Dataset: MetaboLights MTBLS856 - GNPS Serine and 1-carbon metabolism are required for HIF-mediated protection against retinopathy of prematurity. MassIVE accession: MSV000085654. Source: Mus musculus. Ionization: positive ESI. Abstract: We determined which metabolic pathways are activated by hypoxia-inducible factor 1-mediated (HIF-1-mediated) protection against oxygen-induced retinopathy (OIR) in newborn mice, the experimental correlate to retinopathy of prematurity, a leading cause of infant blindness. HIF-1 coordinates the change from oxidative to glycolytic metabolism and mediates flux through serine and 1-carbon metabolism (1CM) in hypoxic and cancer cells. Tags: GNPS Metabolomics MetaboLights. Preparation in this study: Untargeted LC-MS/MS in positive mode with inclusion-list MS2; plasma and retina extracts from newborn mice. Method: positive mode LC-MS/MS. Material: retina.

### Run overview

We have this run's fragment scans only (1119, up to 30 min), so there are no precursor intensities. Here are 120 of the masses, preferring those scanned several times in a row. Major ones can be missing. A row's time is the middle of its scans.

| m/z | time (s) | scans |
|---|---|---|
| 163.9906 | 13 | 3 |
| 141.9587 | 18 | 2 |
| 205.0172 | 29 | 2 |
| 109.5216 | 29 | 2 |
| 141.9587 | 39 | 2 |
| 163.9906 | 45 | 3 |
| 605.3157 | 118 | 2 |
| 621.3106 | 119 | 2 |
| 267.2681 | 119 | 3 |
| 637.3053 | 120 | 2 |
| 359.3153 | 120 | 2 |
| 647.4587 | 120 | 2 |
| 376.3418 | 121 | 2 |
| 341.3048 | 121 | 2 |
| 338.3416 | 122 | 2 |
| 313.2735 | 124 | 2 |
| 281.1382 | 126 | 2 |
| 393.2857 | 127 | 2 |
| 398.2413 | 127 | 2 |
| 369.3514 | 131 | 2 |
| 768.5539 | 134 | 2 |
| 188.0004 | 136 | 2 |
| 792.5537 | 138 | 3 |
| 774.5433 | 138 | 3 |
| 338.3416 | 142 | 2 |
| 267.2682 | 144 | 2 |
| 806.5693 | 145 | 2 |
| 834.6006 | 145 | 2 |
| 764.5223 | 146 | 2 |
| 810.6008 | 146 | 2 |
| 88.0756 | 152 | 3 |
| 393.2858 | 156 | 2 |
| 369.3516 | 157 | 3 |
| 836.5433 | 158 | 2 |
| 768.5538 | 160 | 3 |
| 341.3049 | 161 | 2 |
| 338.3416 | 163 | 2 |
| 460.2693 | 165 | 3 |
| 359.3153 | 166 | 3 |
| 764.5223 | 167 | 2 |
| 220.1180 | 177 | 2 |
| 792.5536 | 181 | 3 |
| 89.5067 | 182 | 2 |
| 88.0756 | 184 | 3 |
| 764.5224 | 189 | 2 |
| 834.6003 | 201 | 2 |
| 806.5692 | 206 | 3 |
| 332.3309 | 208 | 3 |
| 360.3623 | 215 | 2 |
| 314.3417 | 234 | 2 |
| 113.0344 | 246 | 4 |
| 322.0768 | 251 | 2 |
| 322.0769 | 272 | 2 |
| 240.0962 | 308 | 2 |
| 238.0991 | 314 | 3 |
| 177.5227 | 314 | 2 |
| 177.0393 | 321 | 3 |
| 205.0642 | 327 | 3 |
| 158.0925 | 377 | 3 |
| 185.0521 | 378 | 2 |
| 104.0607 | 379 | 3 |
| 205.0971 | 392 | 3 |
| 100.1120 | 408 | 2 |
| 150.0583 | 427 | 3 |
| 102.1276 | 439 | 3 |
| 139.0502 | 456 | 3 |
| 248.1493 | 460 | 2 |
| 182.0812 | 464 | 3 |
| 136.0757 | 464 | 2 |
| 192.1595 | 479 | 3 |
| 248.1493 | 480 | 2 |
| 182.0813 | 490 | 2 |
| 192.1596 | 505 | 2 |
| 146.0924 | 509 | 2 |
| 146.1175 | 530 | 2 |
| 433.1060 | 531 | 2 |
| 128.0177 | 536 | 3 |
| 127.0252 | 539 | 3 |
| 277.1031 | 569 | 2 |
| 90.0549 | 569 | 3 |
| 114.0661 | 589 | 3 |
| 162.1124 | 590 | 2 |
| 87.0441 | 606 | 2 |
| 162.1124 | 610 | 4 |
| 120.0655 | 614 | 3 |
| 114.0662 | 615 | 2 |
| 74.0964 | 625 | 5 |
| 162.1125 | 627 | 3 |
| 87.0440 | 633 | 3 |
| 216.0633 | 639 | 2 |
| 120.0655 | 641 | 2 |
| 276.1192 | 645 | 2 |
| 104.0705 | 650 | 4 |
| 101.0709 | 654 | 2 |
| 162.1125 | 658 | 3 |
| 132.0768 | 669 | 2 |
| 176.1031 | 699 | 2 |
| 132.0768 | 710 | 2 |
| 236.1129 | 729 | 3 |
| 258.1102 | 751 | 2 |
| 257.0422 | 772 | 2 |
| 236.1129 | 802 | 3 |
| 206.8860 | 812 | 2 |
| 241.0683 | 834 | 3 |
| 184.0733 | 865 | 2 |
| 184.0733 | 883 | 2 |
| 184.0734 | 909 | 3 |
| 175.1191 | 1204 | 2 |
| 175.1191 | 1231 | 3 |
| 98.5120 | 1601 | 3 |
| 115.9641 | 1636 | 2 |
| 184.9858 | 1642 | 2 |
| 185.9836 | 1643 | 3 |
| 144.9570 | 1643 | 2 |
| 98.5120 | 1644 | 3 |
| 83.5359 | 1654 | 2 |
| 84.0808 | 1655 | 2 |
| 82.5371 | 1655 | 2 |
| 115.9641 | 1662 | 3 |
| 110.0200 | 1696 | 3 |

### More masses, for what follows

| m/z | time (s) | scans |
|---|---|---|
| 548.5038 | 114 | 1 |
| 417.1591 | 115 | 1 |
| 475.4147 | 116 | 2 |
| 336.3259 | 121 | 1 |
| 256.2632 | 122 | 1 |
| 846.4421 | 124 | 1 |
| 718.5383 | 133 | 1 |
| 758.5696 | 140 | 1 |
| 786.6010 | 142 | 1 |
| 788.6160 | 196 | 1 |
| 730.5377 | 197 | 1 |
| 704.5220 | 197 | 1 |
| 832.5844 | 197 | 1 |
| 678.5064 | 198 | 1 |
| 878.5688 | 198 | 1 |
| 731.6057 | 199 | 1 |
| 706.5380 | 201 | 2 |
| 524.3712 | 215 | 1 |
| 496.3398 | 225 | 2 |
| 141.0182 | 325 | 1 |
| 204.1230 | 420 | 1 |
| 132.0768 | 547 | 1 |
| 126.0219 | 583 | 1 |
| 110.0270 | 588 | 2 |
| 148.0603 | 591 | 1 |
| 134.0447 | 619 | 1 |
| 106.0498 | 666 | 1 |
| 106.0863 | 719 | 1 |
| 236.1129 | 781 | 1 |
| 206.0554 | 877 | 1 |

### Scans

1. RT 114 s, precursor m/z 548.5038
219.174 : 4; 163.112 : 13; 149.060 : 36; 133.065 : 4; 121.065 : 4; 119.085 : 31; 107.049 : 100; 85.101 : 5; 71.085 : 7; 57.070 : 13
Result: Likely Irganox 1076, CCCCCCCCCCCCCCCCCCOC(=O)CCc1cc(C(C)(C)C)c(O)c(C(C)(C)C)c1 or a close isomer (C35H62O3, [M+NH4]+). Estimated probability 0.78. Likely class: Fatty Acyls.
Peak formulas, by exact mass: 57.070: C4H9+ | 71.085: C5H11+ | 85.101: C6H13+ | 107.049: C7H7O+ | 119.085: C9H11+ | 121.065: C8H9O+ | 149.060: C9H9O2+ | 163.112: C11H15O+ | 219.174: C15H23O+

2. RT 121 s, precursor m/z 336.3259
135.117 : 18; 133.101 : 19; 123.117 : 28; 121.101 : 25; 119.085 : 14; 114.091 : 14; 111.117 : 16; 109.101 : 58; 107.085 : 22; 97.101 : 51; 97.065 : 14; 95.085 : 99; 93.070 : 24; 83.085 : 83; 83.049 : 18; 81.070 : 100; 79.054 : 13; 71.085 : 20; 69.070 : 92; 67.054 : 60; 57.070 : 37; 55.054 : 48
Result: Tentatively the lipid FA 22:2 amide (C22H41NO, [M+H]+). Estimated probability 0.61.
Peak formulas, by exact mass: 55.054: C4H7+ | 57.070: C4H9+ | 67.054: C5H7+ | 69.070: C5H9+ | 71.085: C5H11+ | 79.054: C6H7+ | 81.070: C6H9+ | 83.049: C5H7O+ | 83.085: C6H11+ | 93.070: C7H9+ | 95.085: C7H11+ | 97.065: C6H9O+ | 97.101: C7H13+ | 107.085: C8H11+ | 109.101: C8H13+ | 111.117: C8H15+ | 114.091: C6H12NO+ | 119.085: C9H11+ | 121.101: C9H13+ | 123.117: C9H15+ | 133.101: C10H13+ | 135.117: C10H15+

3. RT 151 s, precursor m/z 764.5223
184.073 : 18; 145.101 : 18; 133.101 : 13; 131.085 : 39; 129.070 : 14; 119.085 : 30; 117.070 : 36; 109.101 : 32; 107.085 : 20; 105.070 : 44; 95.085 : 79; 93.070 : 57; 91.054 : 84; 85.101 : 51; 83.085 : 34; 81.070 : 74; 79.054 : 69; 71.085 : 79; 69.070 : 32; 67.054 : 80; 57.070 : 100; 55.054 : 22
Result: [M+H]+ of PE 38:6, C43H74NO8P. Estimated probability 0.95.
Peak formulas, by exact mass: 55.054: C4H7+ | 57.070: C4H9+ | 67.054: C5H7+ | 69.070: C5H9+ | 71.085: C5H11+ | 79.054: C6H7+ | 81.070: C6H9+ | 83.085: C6H11+ | 85.101: C6H13+ | 91.054: C7H7+ | 93.070: C7H9+ | 95.085: C7H11+ | 105.070: C8H9+ | 107.085: C8H11+ | 109.101: C8H13+ | 117.070: C9H9+ | 119.085: C9H11+ | 129.070: C10H9+ | 131.085: C10H11+ | 133.101: C10H13+ | 145.101: C11H13+ | 184.073: C5H15NO4P+

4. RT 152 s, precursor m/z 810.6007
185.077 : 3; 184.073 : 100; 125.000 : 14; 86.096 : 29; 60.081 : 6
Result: phosphatidylcholine; PC 38:4; C46H84NO8P; [M+H]+.
Peak formulas, by exact mass: 60.081: C3H10N+ | 86.096: C5H12N+ | 125.000: C2H6O4P+ | 184.073: C5H15NO4P+

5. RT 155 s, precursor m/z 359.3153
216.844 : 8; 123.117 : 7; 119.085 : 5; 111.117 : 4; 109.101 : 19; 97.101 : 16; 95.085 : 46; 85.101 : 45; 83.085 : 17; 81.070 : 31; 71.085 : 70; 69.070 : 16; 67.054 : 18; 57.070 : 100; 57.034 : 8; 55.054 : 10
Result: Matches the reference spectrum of MG 18:0: C21H42O4, ion [M+H]+. Class: monoacylglycerol.
Peak formulas, by exact mass: 55.054: C4H7+ | 57.034: C3H5O+ | 57.070: C4H9+ | 67.054: C5H7+ | 69.070: C5H9+ | 71.085: C5H11+ | 81.070: C6H9+ | 83.085: C6H11+ | 85.101: C6H13+ | 95.085: C7H11+ | 97.101: C7H13+ | 109.101: C8H13+ | 111.117: C8H15+ | 119.085: C9H11+ | 123.117: C9H15+

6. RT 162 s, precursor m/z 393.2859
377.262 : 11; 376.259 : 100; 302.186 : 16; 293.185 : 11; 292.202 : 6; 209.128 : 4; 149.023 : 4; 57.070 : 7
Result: Tentatively CC(C)(C)C(=O)Nc1cc(NC(=O)C(C)(C)C)cc(NC(=O)C(C)(C)C)c1 (C21H33N3O3, [M+NH4]+). Estimated probability 0.66. Likely class: Benzene and substituted derivatives.
Possible structures for C21H33N3O3 [M+NH4]+ (probability): CC(C)(C)C(=O)Nc1cc(NC(=O)C(C)(C)C)cc(NC(=O)C(C)(C)C)c1 0.66 | N-[3,5-bis(2-methylbutanoylamino)phenyl]-2-methylbutanamide, CCC(C)C(=O)Nc1cc(NC(=O)C(C)CC)cc(NC(=O)C(C)CC)c1 0.05 | not listed 0.29
Peak formulas, by exact mass: 57.070: C4H9+ | 149.023: C8H5O3+ | 209.128: C11H17N2O2+ (C10H20N2O lost) | 292.202: C16H26N3O2+ (C5H11NO lost) | 293.185: C16H25N2O3+ (C5H12N2 lost) | 376.259: C21H34N3O3+ (NH3 lost)

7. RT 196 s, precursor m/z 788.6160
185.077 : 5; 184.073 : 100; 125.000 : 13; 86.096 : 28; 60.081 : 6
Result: Level 3: PC 36:1 | C44H86NO8P | [M+H]+. Only the total of carbons and double bonds is known.
Peak formulas, by exact mass: 60.081: C3H10N+ | 86.096: C5H12N+ | 125.000: C2H6O4P+ | 184.073: C5H15NO4P+

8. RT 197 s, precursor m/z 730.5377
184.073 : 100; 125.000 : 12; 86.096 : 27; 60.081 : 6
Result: PC 32:2, C40H76NO8P, [M+H]+; phosphatidylcholine by its class-specific fragments.
Peak formulas, by exact mass: 60.081: C3H10N+ | 86.096: C5H12N+ | 125.000: C2H6O4P+ | 184.073: C5H15NO4P+

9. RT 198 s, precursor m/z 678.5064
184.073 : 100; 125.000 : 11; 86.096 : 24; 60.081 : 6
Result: [M+H]+ of PC 28:0, C36H72NO8P (rule-based lipid annotation).
Peak formulas, by exact mass: 60.081: C3H10N+ | 86.096: C5H12N+ | 125.000: C2H6O4P+ | 184.073: C5H15NO4P+

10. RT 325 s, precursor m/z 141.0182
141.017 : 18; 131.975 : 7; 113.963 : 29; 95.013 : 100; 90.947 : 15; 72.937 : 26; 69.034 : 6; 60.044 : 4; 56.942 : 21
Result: Tentatively 2-(furan-2-yl)-2-oxoacetic acid, O=C(O)C(=O)c1ccco1 (C6H4O4, [M+H]+). Estimated probability 0.52. Likely class: Furans.
Possible structures for C6H4O4 [M+H]+ (probability): 2-(furan-2-yl)-2-oxoacetic acid, O=C(O)C(=O)c1ccco1 0.52 | 2,5-dioxohex-3-ynoic acid, CC(=O)C#CC(=O)C(=O)O 0.07 | not listed 0.41
Peak formulas, by exact mass: 69.034: C4H5O+ (C2O3 lost) | 95.013: C5H3O2+ (CH2O2 lost) | 141.017: C6H5O4+ precursor

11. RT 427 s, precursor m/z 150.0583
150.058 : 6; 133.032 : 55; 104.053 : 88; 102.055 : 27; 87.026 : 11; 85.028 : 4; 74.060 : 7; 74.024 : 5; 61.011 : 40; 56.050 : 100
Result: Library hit: Methionine; C5H11NO2S; [M+H]+; C(CSC)C(N)C(=O)O. Belongs to Organic acids and derivatives / Carboxylic acids and derivatives.
Peak formulas, by exact mass: 56.050: C3H6N+ (C2H6O2S lost) | 61.011: C2H5S+ (C3H7NO2 lost) | 74.024: C2H4NO2+ (C3H8S lost) | 74.060: C3H8NO+ (C2H4OS lost) | 85.028: C4H5O2+ | 87.026: C4H7S+ (CH5NO2 lost) | 102.055: C4H8NO2+ (CH4S lost) | 104.053: C4H10NS+ (CH2O2 lost) | 133.032: C5H9O2S+ (NH3 lost) | 150.058: C5H12NO2S+ precursor

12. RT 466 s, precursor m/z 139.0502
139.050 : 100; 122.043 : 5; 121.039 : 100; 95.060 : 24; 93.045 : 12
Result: Neutral formula C6H6N2O2 ([M+H]+); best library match Urocanic acid, SMILES c1(C=CC(=O)O)c[nH]cn1. (Organoheterocyclic compounds > Azoles).
Peak formulas, by exact mass: 93.045: C5H5N2+ (CH2O2 lost) | 95.060: C5H7N2+ (CO2 lost) | 121.039: C6H5N2O+ (H2O lost) | 139.050: C6H7N2O2+ precursor

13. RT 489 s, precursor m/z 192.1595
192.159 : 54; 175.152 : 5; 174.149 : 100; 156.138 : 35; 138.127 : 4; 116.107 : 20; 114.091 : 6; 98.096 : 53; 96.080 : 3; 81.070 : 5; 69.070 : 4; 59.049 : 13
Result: Putatively Triisopropanolamine (C9H21NO3, [M+H]+): CC(O)CN(CC(C)O)CC(C)O.
Peak formulas, by exact mass: 59.049: C3H7O+ (C6H15NO2 lost) | 81.070: C6H9+ | 96.080: C6H10N+ | 98.096: C6H12N+ | 114.091: C6H12NO+ | 116.107: C6H14NO+ (C3H8O2 lost) | 138.127: C9H16N+ (3 H2O lost) | 156.138: C9H18NO+ (2 H2O lost) | 174.149: C9H20NO2+ (H2O lost) | 192.159: C9H22NO3+ precursor

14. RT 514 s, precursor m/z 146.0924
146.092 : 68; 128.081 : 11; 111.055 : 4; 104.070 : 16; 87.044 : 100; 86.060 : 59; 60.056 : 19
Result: Level 2: 4-guanidinobutanoic acid | C5H11N3O2 | [M+H]+ | N=C(N)NCCCC(=O)O. Belongs to Organic acids and derivatives > Carboxylic acids and derivatives.
Peak formulas, by exact mass: 86.060: C4H8NO+ (CH4N2O lost) | 87.044: C4H7O2+ (CH5N3 lost) | 104.070: C4H10NO2+ (CH2N2 lost) | 111.055: C5H7N2O+ (H2O + NH3 lost) | 128.081: C5H10N3O+ (H2O lost) | 146.092: C5H12N3O2+ precursor

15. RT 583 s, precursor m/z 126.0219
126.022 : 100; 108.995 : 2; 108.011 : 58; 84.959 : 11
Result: Likely Taurine, NCCS(=O)(=O)O or a close isomer (C2H7NO3S, [M+H]+). Estimated probability 0.77. Likely class: Organic sulfonic acids and derivatives.
Possible structures for C2H7NO3S [M+H]+ (probability): Taurine, NCCS(=O)(=O)O 0.38 | not listed 0.62
Peak formulas, by exact mass: 108.011: C2H6NO2S+ (H2O lost) | 126.022: C2H8NO3S+ precursor

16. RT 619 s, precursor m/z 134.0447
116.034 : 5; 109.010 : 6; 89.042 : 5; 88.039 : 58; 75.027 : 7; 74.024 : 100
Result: C4H7NO4, seen as [M+H]+; assigned to Aspartic acid, NC(CC(=O)O)C(=O)O. Estimated probability 0.96. Likely class: Carboxylic acids and derivatives.
Possible structures for C4H7NO4 [M+H]+ (probability): Aspartic acid, NC(CC(=O)O)C(=O)O 0.96 | not listed 0.04
Peak formulas, by exact mass: 74.024: C2H4NO2+ (C2H4O2 lost) | 88.039: C3H6NO2+ (CH2O2 lost) | 116.034: C4H6NO3+ (H2O lost)

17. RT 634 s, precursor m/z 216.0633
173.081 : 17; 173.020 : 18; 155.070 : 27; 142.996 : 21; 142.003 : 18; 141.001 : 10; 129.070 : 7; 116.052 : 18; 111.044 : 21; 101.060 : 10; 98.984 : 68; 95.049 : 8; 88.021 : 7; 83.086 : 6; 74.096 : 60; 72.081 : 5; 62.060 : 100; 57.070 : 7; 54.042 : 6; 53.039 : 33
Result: Likely glycerol-3-phosphoethanolamine, NCCOP(=O)(O)OCC(O)CO (C5H14NO6P, [M+H]+). Estimated probability 0.90. Likely class: Glycerophospholipids.
Possible structures for C5H14NO6P [M+H]+ (probability): glycerol-3-phosphoethanolamine, NCCOP(=O)(O)OCC(O)CO 0.90 | not listed 0.10
Peak formulas, by exact mass: 53.039: C4H5+ | 57.070: C4H9+ (CH6NO6P lost) | 62.060: C2H8NO+ (C3H7O5P lost) | 72.081: C4H10N+ (CH5O6P lost) | 74.096: C4H12N+ (CH3O6P lost) | 98.984: H4O4P+ (C5H11NO2 lost) | 101.060: C5H9O2+ | 173.020: C3H10O6P+ (C2H5N lost)

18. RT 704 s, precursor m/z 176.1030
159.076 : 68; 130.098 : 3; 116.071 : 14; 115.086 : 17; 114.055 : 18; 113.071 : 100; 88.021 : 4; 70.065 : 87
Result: [M+H]+ of Citrulline (C6H13N3O3); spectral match. NC(=O)NCCCC(N)C(=O)O. (Organic acids and derivatives / Carboxylic acids and derivatives).
Peak formulas, by exact mass: 70.065: C4H8N+ (C2H6N2O3 lost) | 113.071: C5H9N2O+ (CH5NO2 lost) | 114.055: C5H8NO2+ (CH6N2O lost) | 115.086: C5H11N2O+ (CH3NO2 lost) | 116.071: C5H10NO2+ (CH4N2O lost) | 130.098: C5H12N3O+ (CH2O2 lost) | 159.076: C6H11N2O3+ (NH3 lost)

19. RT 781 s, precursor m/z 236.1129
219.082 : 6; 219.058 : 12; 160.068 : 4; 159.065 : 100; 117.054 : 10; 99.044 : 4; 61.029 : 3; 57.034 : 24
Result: Likely triacetin, CC(=O)OCC(COC(C)=O)OC(C)=O (C9H14O6, [M+NH4]+). Estimated probability 0.77. Likely class: Carboxylic acids and derivatives.
Possible structures for C9H14O6 [M+NH4]+ (probability): triacetin, CC(=O)OCC(COC(C)=O)OC(C)=O 0.77 | 1,1-diacetyloxypropan-2-yl acetate, CC(=O)OC(C)C(OC(C)=O)OC(C)=O 0.06 | not listed 0.17
Peak formulas, by exact mass: 57.034: C3H5O+ (C6H13NO5 lost) | 117.054: C5H9O3+ (C4H9NO3 lost) | 159.065: C7H11O4+ (C2H7NO2 lost)

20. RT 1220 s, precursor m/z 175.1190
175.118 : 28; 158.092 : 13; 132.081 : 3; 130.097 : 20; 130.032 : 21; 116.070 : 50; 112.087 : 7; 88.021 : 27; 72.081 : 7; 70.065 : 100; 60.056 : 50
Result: [M+H]+, C6H14N4O2, N=C(N)NCCCC(N)C(=O)O, Arginine [level 2]. (Organic acids and derivatives / Carboxylic acids and derivatives).
Peak formulas, by exact mass: 70.065: C4H8N+ (C2H7N3O2 lost) | 72.081: C4H10N+ (C2H5N3O2 lost) | 112.087: C5H10N3+ (CH5NO2 lost) | 116.070: C5H10NO2+ (CH5N3 lost) | 130.097: C5H12N3O+ (CH3NO lost) | 158.092: C6H12N3O2+ (NH3 lost) | 175.118: C6H15N4O2+ precursor

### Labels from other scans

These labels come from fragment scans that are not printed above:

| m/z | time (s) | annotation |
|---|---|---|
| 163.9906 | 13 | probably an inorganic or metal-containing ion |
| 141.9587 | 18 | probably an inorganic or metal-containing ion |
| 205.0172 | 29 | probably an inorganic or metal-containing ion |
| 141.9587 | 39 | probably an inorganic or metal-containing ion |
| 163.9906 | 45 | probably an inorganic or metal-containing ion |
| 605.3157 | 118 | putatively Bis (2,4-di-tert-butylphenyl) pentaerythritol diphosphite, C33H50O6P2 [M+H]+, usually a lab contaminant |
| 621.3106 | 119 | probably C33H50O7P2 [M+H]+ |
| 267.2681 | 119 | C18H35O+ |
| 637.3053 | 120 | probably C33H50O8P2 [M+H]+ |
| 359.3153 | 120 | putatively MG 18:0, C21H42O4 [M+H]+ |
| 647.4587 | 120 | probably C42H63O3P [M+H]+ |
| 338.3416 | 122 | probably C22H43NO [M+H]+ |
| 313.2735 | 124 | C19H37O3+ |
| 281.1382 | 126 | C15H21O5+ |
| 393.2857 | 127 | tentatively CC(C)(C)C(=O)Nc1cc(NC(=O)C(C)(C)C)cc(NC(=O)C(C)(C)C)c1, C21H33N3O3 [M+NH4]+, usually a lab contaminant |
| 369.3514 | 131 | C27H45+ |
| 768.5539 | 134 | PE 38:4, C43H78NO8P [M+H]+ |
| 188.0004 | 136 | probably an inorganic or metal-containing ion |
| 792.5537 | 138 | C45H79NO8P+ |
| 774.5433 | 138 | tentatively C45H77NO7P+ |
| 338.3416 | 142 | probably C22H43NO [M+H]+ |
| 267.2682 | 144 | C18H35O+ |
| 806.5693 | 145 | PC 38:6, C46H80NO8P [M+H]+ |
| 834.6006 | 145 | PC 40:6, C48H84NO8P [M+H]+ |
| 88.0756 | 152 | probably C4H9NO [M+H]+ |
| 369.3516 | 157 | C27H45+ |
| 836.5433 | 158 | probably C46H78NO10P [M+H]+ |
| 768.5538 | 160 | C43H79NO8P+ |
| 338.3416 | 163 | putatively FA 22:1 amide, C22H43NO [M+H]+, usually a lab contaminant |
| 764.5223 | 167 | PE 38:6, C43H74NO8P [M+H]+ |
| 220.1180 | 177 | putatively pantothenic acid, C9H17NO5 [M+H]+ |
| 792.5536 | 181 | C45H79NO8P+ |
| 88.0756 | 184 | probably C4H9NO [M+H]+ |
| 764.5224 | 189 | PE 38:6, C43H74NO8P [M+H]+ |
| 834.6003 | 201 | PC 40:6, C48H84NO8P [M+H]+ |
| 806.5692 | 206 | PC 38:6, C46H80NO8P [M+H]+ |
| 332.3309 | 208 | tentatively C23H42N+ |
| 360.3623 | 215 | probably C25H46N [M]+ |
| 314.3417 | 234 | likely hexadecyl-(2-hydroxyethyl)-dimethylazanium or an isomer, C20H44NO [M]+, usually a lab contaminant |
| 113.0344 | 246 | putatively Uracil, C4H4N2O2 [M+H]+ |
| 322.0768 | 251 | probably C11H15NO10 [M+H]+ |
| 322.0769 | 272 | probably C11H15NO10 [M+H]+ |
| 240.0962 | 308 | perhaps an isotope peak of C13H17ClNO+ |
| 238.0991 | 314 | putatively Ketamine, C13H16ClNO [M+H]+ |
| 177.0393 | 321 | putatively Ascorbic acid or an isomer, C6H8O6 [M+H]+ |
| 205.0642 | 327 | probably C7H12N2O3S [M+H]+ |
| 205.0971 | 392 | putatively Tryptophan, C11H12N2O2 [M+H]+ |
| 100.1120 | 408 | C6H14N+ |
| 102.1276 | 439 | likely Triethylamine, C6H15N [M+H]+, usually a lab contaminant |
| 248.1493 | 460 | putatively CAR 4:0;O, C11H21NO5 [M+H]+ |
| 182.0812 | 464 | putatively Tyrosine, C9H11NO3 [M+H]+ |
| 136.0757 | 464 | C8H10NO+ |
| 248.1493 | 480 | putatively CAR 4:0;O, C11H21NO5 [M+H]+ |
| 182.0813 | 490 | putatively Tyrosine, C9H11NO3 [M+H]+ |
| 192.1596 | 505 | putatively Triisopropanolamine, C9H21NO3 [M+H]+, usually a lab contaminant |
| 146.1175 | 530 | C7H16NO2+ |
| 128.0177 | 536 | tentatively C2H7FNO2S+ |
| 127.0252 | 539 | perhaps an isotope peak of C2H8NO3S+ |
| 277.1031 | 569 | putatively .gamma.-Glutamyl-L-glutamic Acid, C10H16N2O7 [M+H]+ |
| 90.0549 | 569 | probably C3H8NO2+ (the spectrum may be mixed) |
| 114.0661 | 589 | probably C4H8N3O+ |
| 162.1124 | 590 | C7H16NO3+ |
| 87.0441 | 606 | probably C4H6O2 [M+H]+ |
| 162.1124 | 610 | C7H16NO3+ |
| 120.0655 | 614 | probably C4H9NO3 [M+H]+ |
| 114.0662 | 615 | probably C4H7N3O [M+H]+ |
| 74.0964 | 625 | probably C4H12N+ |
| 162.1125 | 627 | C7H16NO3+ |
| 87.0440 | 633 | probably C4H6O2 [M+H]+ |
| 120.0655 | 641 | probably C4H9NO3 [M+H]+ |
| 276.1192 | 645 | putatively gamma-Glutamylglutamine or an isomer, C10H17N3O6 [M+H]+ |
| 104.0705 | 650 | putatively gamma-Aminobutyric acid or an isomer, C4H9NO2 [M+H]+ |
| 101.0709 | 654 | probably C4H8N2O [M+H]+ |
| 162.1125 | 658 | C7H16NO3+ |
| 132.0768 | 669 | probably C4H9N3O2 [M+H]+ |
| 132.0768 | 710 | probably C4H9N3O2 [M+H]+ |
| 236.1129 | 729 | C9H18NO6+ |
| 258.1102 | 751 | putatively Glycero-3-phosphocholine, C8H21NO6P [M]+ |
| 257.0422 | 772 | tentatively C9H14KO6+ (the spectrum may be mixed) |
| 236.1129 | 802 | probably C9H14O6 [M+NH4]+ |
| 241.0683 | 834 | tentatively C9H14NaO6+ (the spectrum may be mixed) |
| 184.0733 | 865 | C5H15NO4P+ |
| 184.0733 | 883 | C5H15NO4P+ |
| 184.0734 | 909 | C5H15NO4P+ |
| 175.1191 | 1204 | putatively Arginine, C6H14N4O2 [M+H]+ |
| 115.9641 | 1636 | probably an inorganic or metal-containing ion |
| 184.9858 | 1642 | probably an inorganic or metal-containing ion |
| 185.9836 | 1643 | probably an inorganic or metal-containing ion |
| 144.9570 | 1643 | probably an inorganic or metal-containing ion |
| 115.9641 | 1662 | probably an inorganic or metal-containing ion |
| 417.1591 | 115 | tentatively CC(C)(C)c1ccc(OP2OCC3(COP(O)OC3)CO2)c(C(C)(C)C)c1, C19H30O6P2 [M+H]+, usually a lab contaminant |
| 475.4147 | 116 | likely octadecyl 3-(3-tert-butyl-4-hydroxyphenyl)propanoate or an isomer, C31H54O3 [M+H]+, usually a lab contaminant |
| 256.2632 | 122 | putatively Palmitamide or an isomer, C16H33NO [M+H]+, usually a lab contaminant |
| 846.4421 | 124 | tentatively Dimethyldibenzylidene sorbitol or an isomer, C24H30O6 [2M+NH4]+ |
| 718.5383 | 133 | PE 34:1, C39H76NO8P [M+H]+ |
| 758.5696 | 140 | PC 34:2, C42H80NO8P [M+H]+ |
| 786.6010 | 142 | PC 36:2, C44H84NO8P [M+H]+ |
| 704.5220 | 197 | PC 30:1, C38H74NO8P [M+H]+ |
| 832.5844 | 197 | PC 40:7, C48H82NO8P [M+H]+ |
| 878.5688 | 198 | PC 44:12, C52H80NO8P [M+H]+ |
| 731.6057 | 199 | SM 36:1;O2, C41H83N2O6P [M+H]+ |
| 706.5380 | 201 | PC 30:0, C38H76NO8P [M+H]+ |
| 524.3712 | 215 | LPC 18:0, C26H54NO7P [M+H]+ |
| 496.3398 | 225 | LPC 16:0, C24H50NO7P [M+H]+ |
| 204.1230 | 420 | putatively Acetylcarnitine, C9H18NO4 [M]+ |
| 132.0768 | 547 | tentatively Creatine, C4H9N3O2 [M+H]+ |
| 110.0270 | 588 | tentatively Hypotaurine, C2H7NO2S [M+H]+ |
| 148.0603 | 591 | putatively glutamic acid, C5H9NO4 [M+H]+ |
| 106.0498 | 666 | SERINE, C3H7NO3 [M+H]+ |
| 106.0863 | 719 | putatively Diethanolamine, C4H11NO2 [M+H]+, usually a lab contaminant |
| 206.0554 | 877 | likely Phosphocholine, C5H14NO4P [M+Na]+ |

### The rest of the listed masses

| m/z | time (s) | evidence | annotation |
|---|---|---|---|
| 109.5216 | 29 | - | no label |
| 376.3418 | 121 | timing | probably [M+NH4]+ of the molecule that gives 359.3153 (putatively MG 18:0) |
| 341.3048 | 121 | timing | probably [M+H-H2O]+ of the molecule that gives 359.3153 (putatively MG 18:0) |
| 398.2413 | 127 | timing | probably [M+Na]+ of the molecule that gives 393.2857 (C21H33N3O3), usually a lab contaminant |
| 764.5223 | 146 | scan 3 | PE 38:6, C43H74NO8P [M+H]+ |
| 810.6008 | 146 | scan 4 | PC 38:4, C46H84NO8P [M+H]+ |
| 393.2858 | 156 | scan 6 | tentatively CC(C)(C)C(=O)Nc1cc(NC(=O)C(C)(C)C)cc(NC(=O)C(C)(C)C)c1, C21H33N3O3 [M+NH4]+, usually a lab contaminant |
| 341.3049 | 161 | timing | probably [M+H-H2O]+ of the molecule that gives 359.3153 (putatively MG 18:0) |
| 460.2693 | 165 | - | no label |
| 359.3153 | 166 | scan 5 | putatively MG 18:0, C21H42O4 [M+H]+ |
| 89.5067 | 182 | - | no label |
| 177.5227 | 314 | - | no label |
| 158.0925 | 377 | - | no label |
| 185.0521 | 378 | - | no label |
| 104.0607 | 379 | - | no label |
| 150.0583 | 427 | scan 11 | putatively Methionine, C5H11NO2S [M+H]+ |
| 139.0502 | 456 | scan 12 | putatively Urocanic acid, C6H6N2O2 [M+H]+ |
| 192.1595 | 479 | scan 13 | putatively Triisopropanolamine, C9H21NO3 [M+H]+, usually a lab contaminant |
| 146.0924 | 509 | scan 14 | putatively 4-guanidinobutanoic acid, C5H11N3O2 [M+H]+ |
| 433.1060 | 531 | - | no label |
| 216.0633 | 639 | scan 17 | likely glycerol-3-phosphoethanolamine, C5H14NO6P [M+H]+ |
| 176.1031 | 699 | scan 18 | putatively Citrulline, C6H13N3O3 [M+H]+ |
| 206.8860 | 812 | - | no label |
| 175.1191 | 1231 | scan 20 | putatively Arginine, C6H14N4O2 [M+H]+ |
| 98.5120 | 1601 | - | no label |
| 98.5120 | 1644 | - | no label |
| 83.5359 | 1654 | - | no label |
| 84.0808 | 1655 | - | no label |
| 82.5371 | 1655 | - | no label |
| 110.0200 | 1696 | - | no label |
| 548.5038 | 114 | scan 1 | likely Irganox 1076 or an isomer, C35H62O3 [M+NH4]+, usually a lab contaminant |
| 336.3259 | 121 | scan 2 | tentatively FA 22:2 amide, C22H41NO [M+H]+, usually a lab contaminant |
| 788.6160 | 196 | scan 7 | PC 36:1, C44H86NO8P [M+H]+ |
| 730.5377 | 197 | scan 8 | PC 32:2, C40H76NO8P [M+H]+ |
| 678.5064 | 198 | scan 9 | PC 28:0, C36H72NO8P [M+H]+ |
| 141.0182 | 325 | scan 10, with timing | tentatively 2-(furan-2-yl)-2-oxoacetic acid, C6H4O4 [M+H]+, though it may just be [M+H-2H2O]+ of the molecule that gives 177.0393 (putatively Ascorbic acid or an isomer) |
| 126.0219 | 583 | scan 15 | likely Taurine or an isomer, C2H7NO3S [M+H]+ |
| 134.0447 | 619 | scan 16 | Aspartic acid, C4H7NO4 [M+H]+ |
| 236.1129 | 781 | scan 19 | likely triacetin, C9H14O6 [M+NH4]+ |

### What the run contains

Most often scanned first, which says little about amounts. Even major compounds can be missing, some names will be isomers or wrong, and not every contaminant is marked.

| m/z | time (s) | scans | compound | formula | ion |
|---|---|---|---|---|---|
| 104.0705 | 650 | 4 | putatively gamma-Aminobutyric acid or an isomer | C4H9NO2 | [M+H]+ |
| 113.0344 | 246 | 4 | putatively Uracil | C4H4N2O2 | [M+H]+ |
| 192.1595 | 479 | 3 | putatively Triisopropanolamine, usually a lab contaminant | C9H21NO3 | [M+H]+ |
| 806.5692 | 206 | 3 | PC 38:6 | C46H80NO8P | [M+H]+ |
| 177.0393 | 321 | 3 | putatively Ascorbic acid or an isomer | C6H8O6 | [M+H]+ |
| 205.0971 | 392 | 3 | putatively Tryptophan | C11H12N2O2 | [M+H]+ |
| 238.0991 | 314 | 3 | putatively Ketamine | C13H16ClNO | [M+H]+ |
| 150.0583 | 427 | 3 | putatively Methionine | C5H11NO2S | [M+H]+ |
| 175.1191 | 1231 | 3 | putatively Arginine | C6H14N4O2 | [M+H]+ |
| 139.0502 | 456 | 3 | putatively Urocanic acid | C6H6N2O2 | [M+H]+ |
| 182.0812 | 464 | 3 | putatively Tyrosine | C9H11NO3 | [M+H]+ |
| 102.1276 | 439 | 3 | likely Triethylamine, usually a lab contaminant | C6H15N | [M+H]+ |
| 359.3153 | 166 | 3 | putatively MG 18:0 | C21H42O4 | [M+H]+ |
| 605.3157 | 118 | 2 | putatively Bis (2,4-di-tert-butylphenyl) pentaerythritol diphosphite, usually a lab contaminant | C33H50O6P2 | [M+H]+ |
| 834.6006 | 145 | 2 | PC 40:6 | C48H84NO8P | [M+H]+ |
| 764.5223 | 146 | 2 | PE 38:6 | C43H74NO8P | [M+H]+ |
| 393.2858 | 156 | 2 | tentatively CC(C)(C)C(=O)Nc1cc(NC(=O)C(C)(C)C)cc(NC(=O)C(C)(C)C)c1, usually a lab contaminant | C21H33N3O3 | [M+NH4]+ |
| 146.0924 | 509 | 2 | putatively 4-guanidinobutanoic acid | C5H11N3O2 | [M+H]+ |
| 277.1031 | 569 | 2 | putatively .gamma.-Glutamyl-L-glutamic Acid | C10H16N2O7 | [M+H]+ |
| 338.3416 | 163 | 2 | putatively FA 22:1 amide, usually a lab contaminant | C22H43NO | [M+H]+ |
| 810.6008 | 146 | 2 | PC 38:4 | C46H84NO8P | [M+H]+ |
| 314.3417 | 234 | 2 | likely hexadecyl-(2-hydroxyethyl)-dimethylazanium or an isomer, usually a lab contaminant | C20H44NO | [M]+ |
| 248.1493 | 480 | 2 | putatively CAR 4:0;O | C11H21NO5 | [M+H]+ |
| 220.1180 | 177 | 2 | putatively pantothenic acid | C9H17NO5 | [M+H]+ |
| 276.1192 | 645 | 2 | putatively gamma-Glutamylglutamine or an isomer | C10H17N3O6 | [M+H]+ |
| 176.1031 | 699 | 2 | putatively Citrulline | C6H13N3O3 | [M+H]+ |
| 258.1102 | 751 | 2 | putatively Glycero-3-phosphocholine | C8H21NO6P | [M]+ |
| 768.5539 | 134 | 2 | PE 38:4 | C43H78NO8P | [M+H]+ |
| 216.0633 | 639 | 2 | likely glycerol-3-phosphoethanolamine | C5H14NO6P | [M+H]+ |
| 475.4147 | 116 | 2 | likely octadecyl 3-(3-tert-butyl-4-hydroxyphenyl)propanoate or an isomer, usually a lab contaminant | C31H54O3 | [M+H]+ |
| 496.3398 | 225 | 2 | LPC 16:0 | C24H50NO7P | [M+H]+ |
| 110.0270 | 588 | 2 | tentatively Hypotaurine | C2H7NO2S | [M+H]+ |
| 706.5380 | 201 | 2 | PC 30:0 | C38H76NO8P | [M+H]+ |
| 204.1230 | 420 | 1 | putatively Acetylcarnitine | C9H18NO4 | [M]+ |
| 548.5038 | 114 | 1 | likely Irganox 1076 or an isomer, usually a lab contaminant | C35H62O3 | [M+NH4]+ |
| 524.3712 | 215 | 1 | LPC 18:0 | C26H54NO7P | [M+H]+ |
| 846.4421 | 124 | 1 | tentatively Dimethyldibenzylidene sorbitol or an isomer | C24H30O6 | [2M+NH4]+ |
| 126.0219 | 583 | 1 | likely Taurine or an isomer | C2H7NO3S | [M+H]+ |
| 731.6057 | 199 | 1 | SM 36:1;O2 | C41H83N2O6P | [M+H]+ |
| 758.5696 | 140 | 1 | PC 34:2 | C42H80NO8P | [M+H]+ |
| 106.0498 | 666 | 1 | SERINE | C3H7NO3 | [M+H]+ |
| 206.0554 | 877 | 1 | likely Phosphocholine | C5H14NO4P | [M+Na]+ |
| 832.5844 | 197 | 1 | PC 40:7 | C48H82NO8P | [M+H]+ |
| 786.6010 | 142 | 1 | PC 36:2 | C44H84NO8P | [M+H]+ |
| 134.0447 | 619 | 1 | Aspartic acid | C4H7NO4 | [M+H]+ |
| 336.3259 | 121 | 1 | tentatively FA 22:2 amide, usually a lab contaminant | C22H41NO | [M+H]+ |
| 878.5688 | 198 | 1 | PC 44:12 | C52H80NO8P | [M+H]+ |
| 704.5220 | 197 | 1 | PC 30:1 | C38H74NO8P | [M+H]+ |
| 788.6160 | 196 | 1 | PC 36:1 | C44H86NO8P | [M+H]+ |
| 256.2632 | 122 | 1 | putatively Palmitamide or an isomer, usually a lab contaminant | C16H33NO | [M+H]+ |
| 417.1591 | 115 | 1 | tentatively CC(C)(C)c1ccc(OP2OCC3(COP(O)OC3)CO2)c(C(C)(C)C)c1, usually a lab contaminant | C19H30O6P2 | [M+H]+ |
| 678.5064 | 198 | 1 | PC 28:0 | C36H72NO8P | [M+H]+ |
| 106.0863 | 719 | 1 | putatively Diethanolamine, usually a lab contaminant | C4H11NO2 | [M+H]+ |
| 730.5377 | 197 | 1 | PC 32:2 | C40H76NO8P | [M+H]+ |
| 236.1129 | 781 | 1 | likely triacetin | C9H14O6 | [M+NH4]+ |
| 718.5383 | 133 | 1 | PE 34:1 | C39H76NO8P | [M+H]+ |
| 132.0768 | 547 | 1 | tentatively Creatine | C4H9N3O2 | [M+H]+ |
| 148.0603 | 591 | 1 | putatively glutamic acid | C5H9NO4 | [M+H]+ |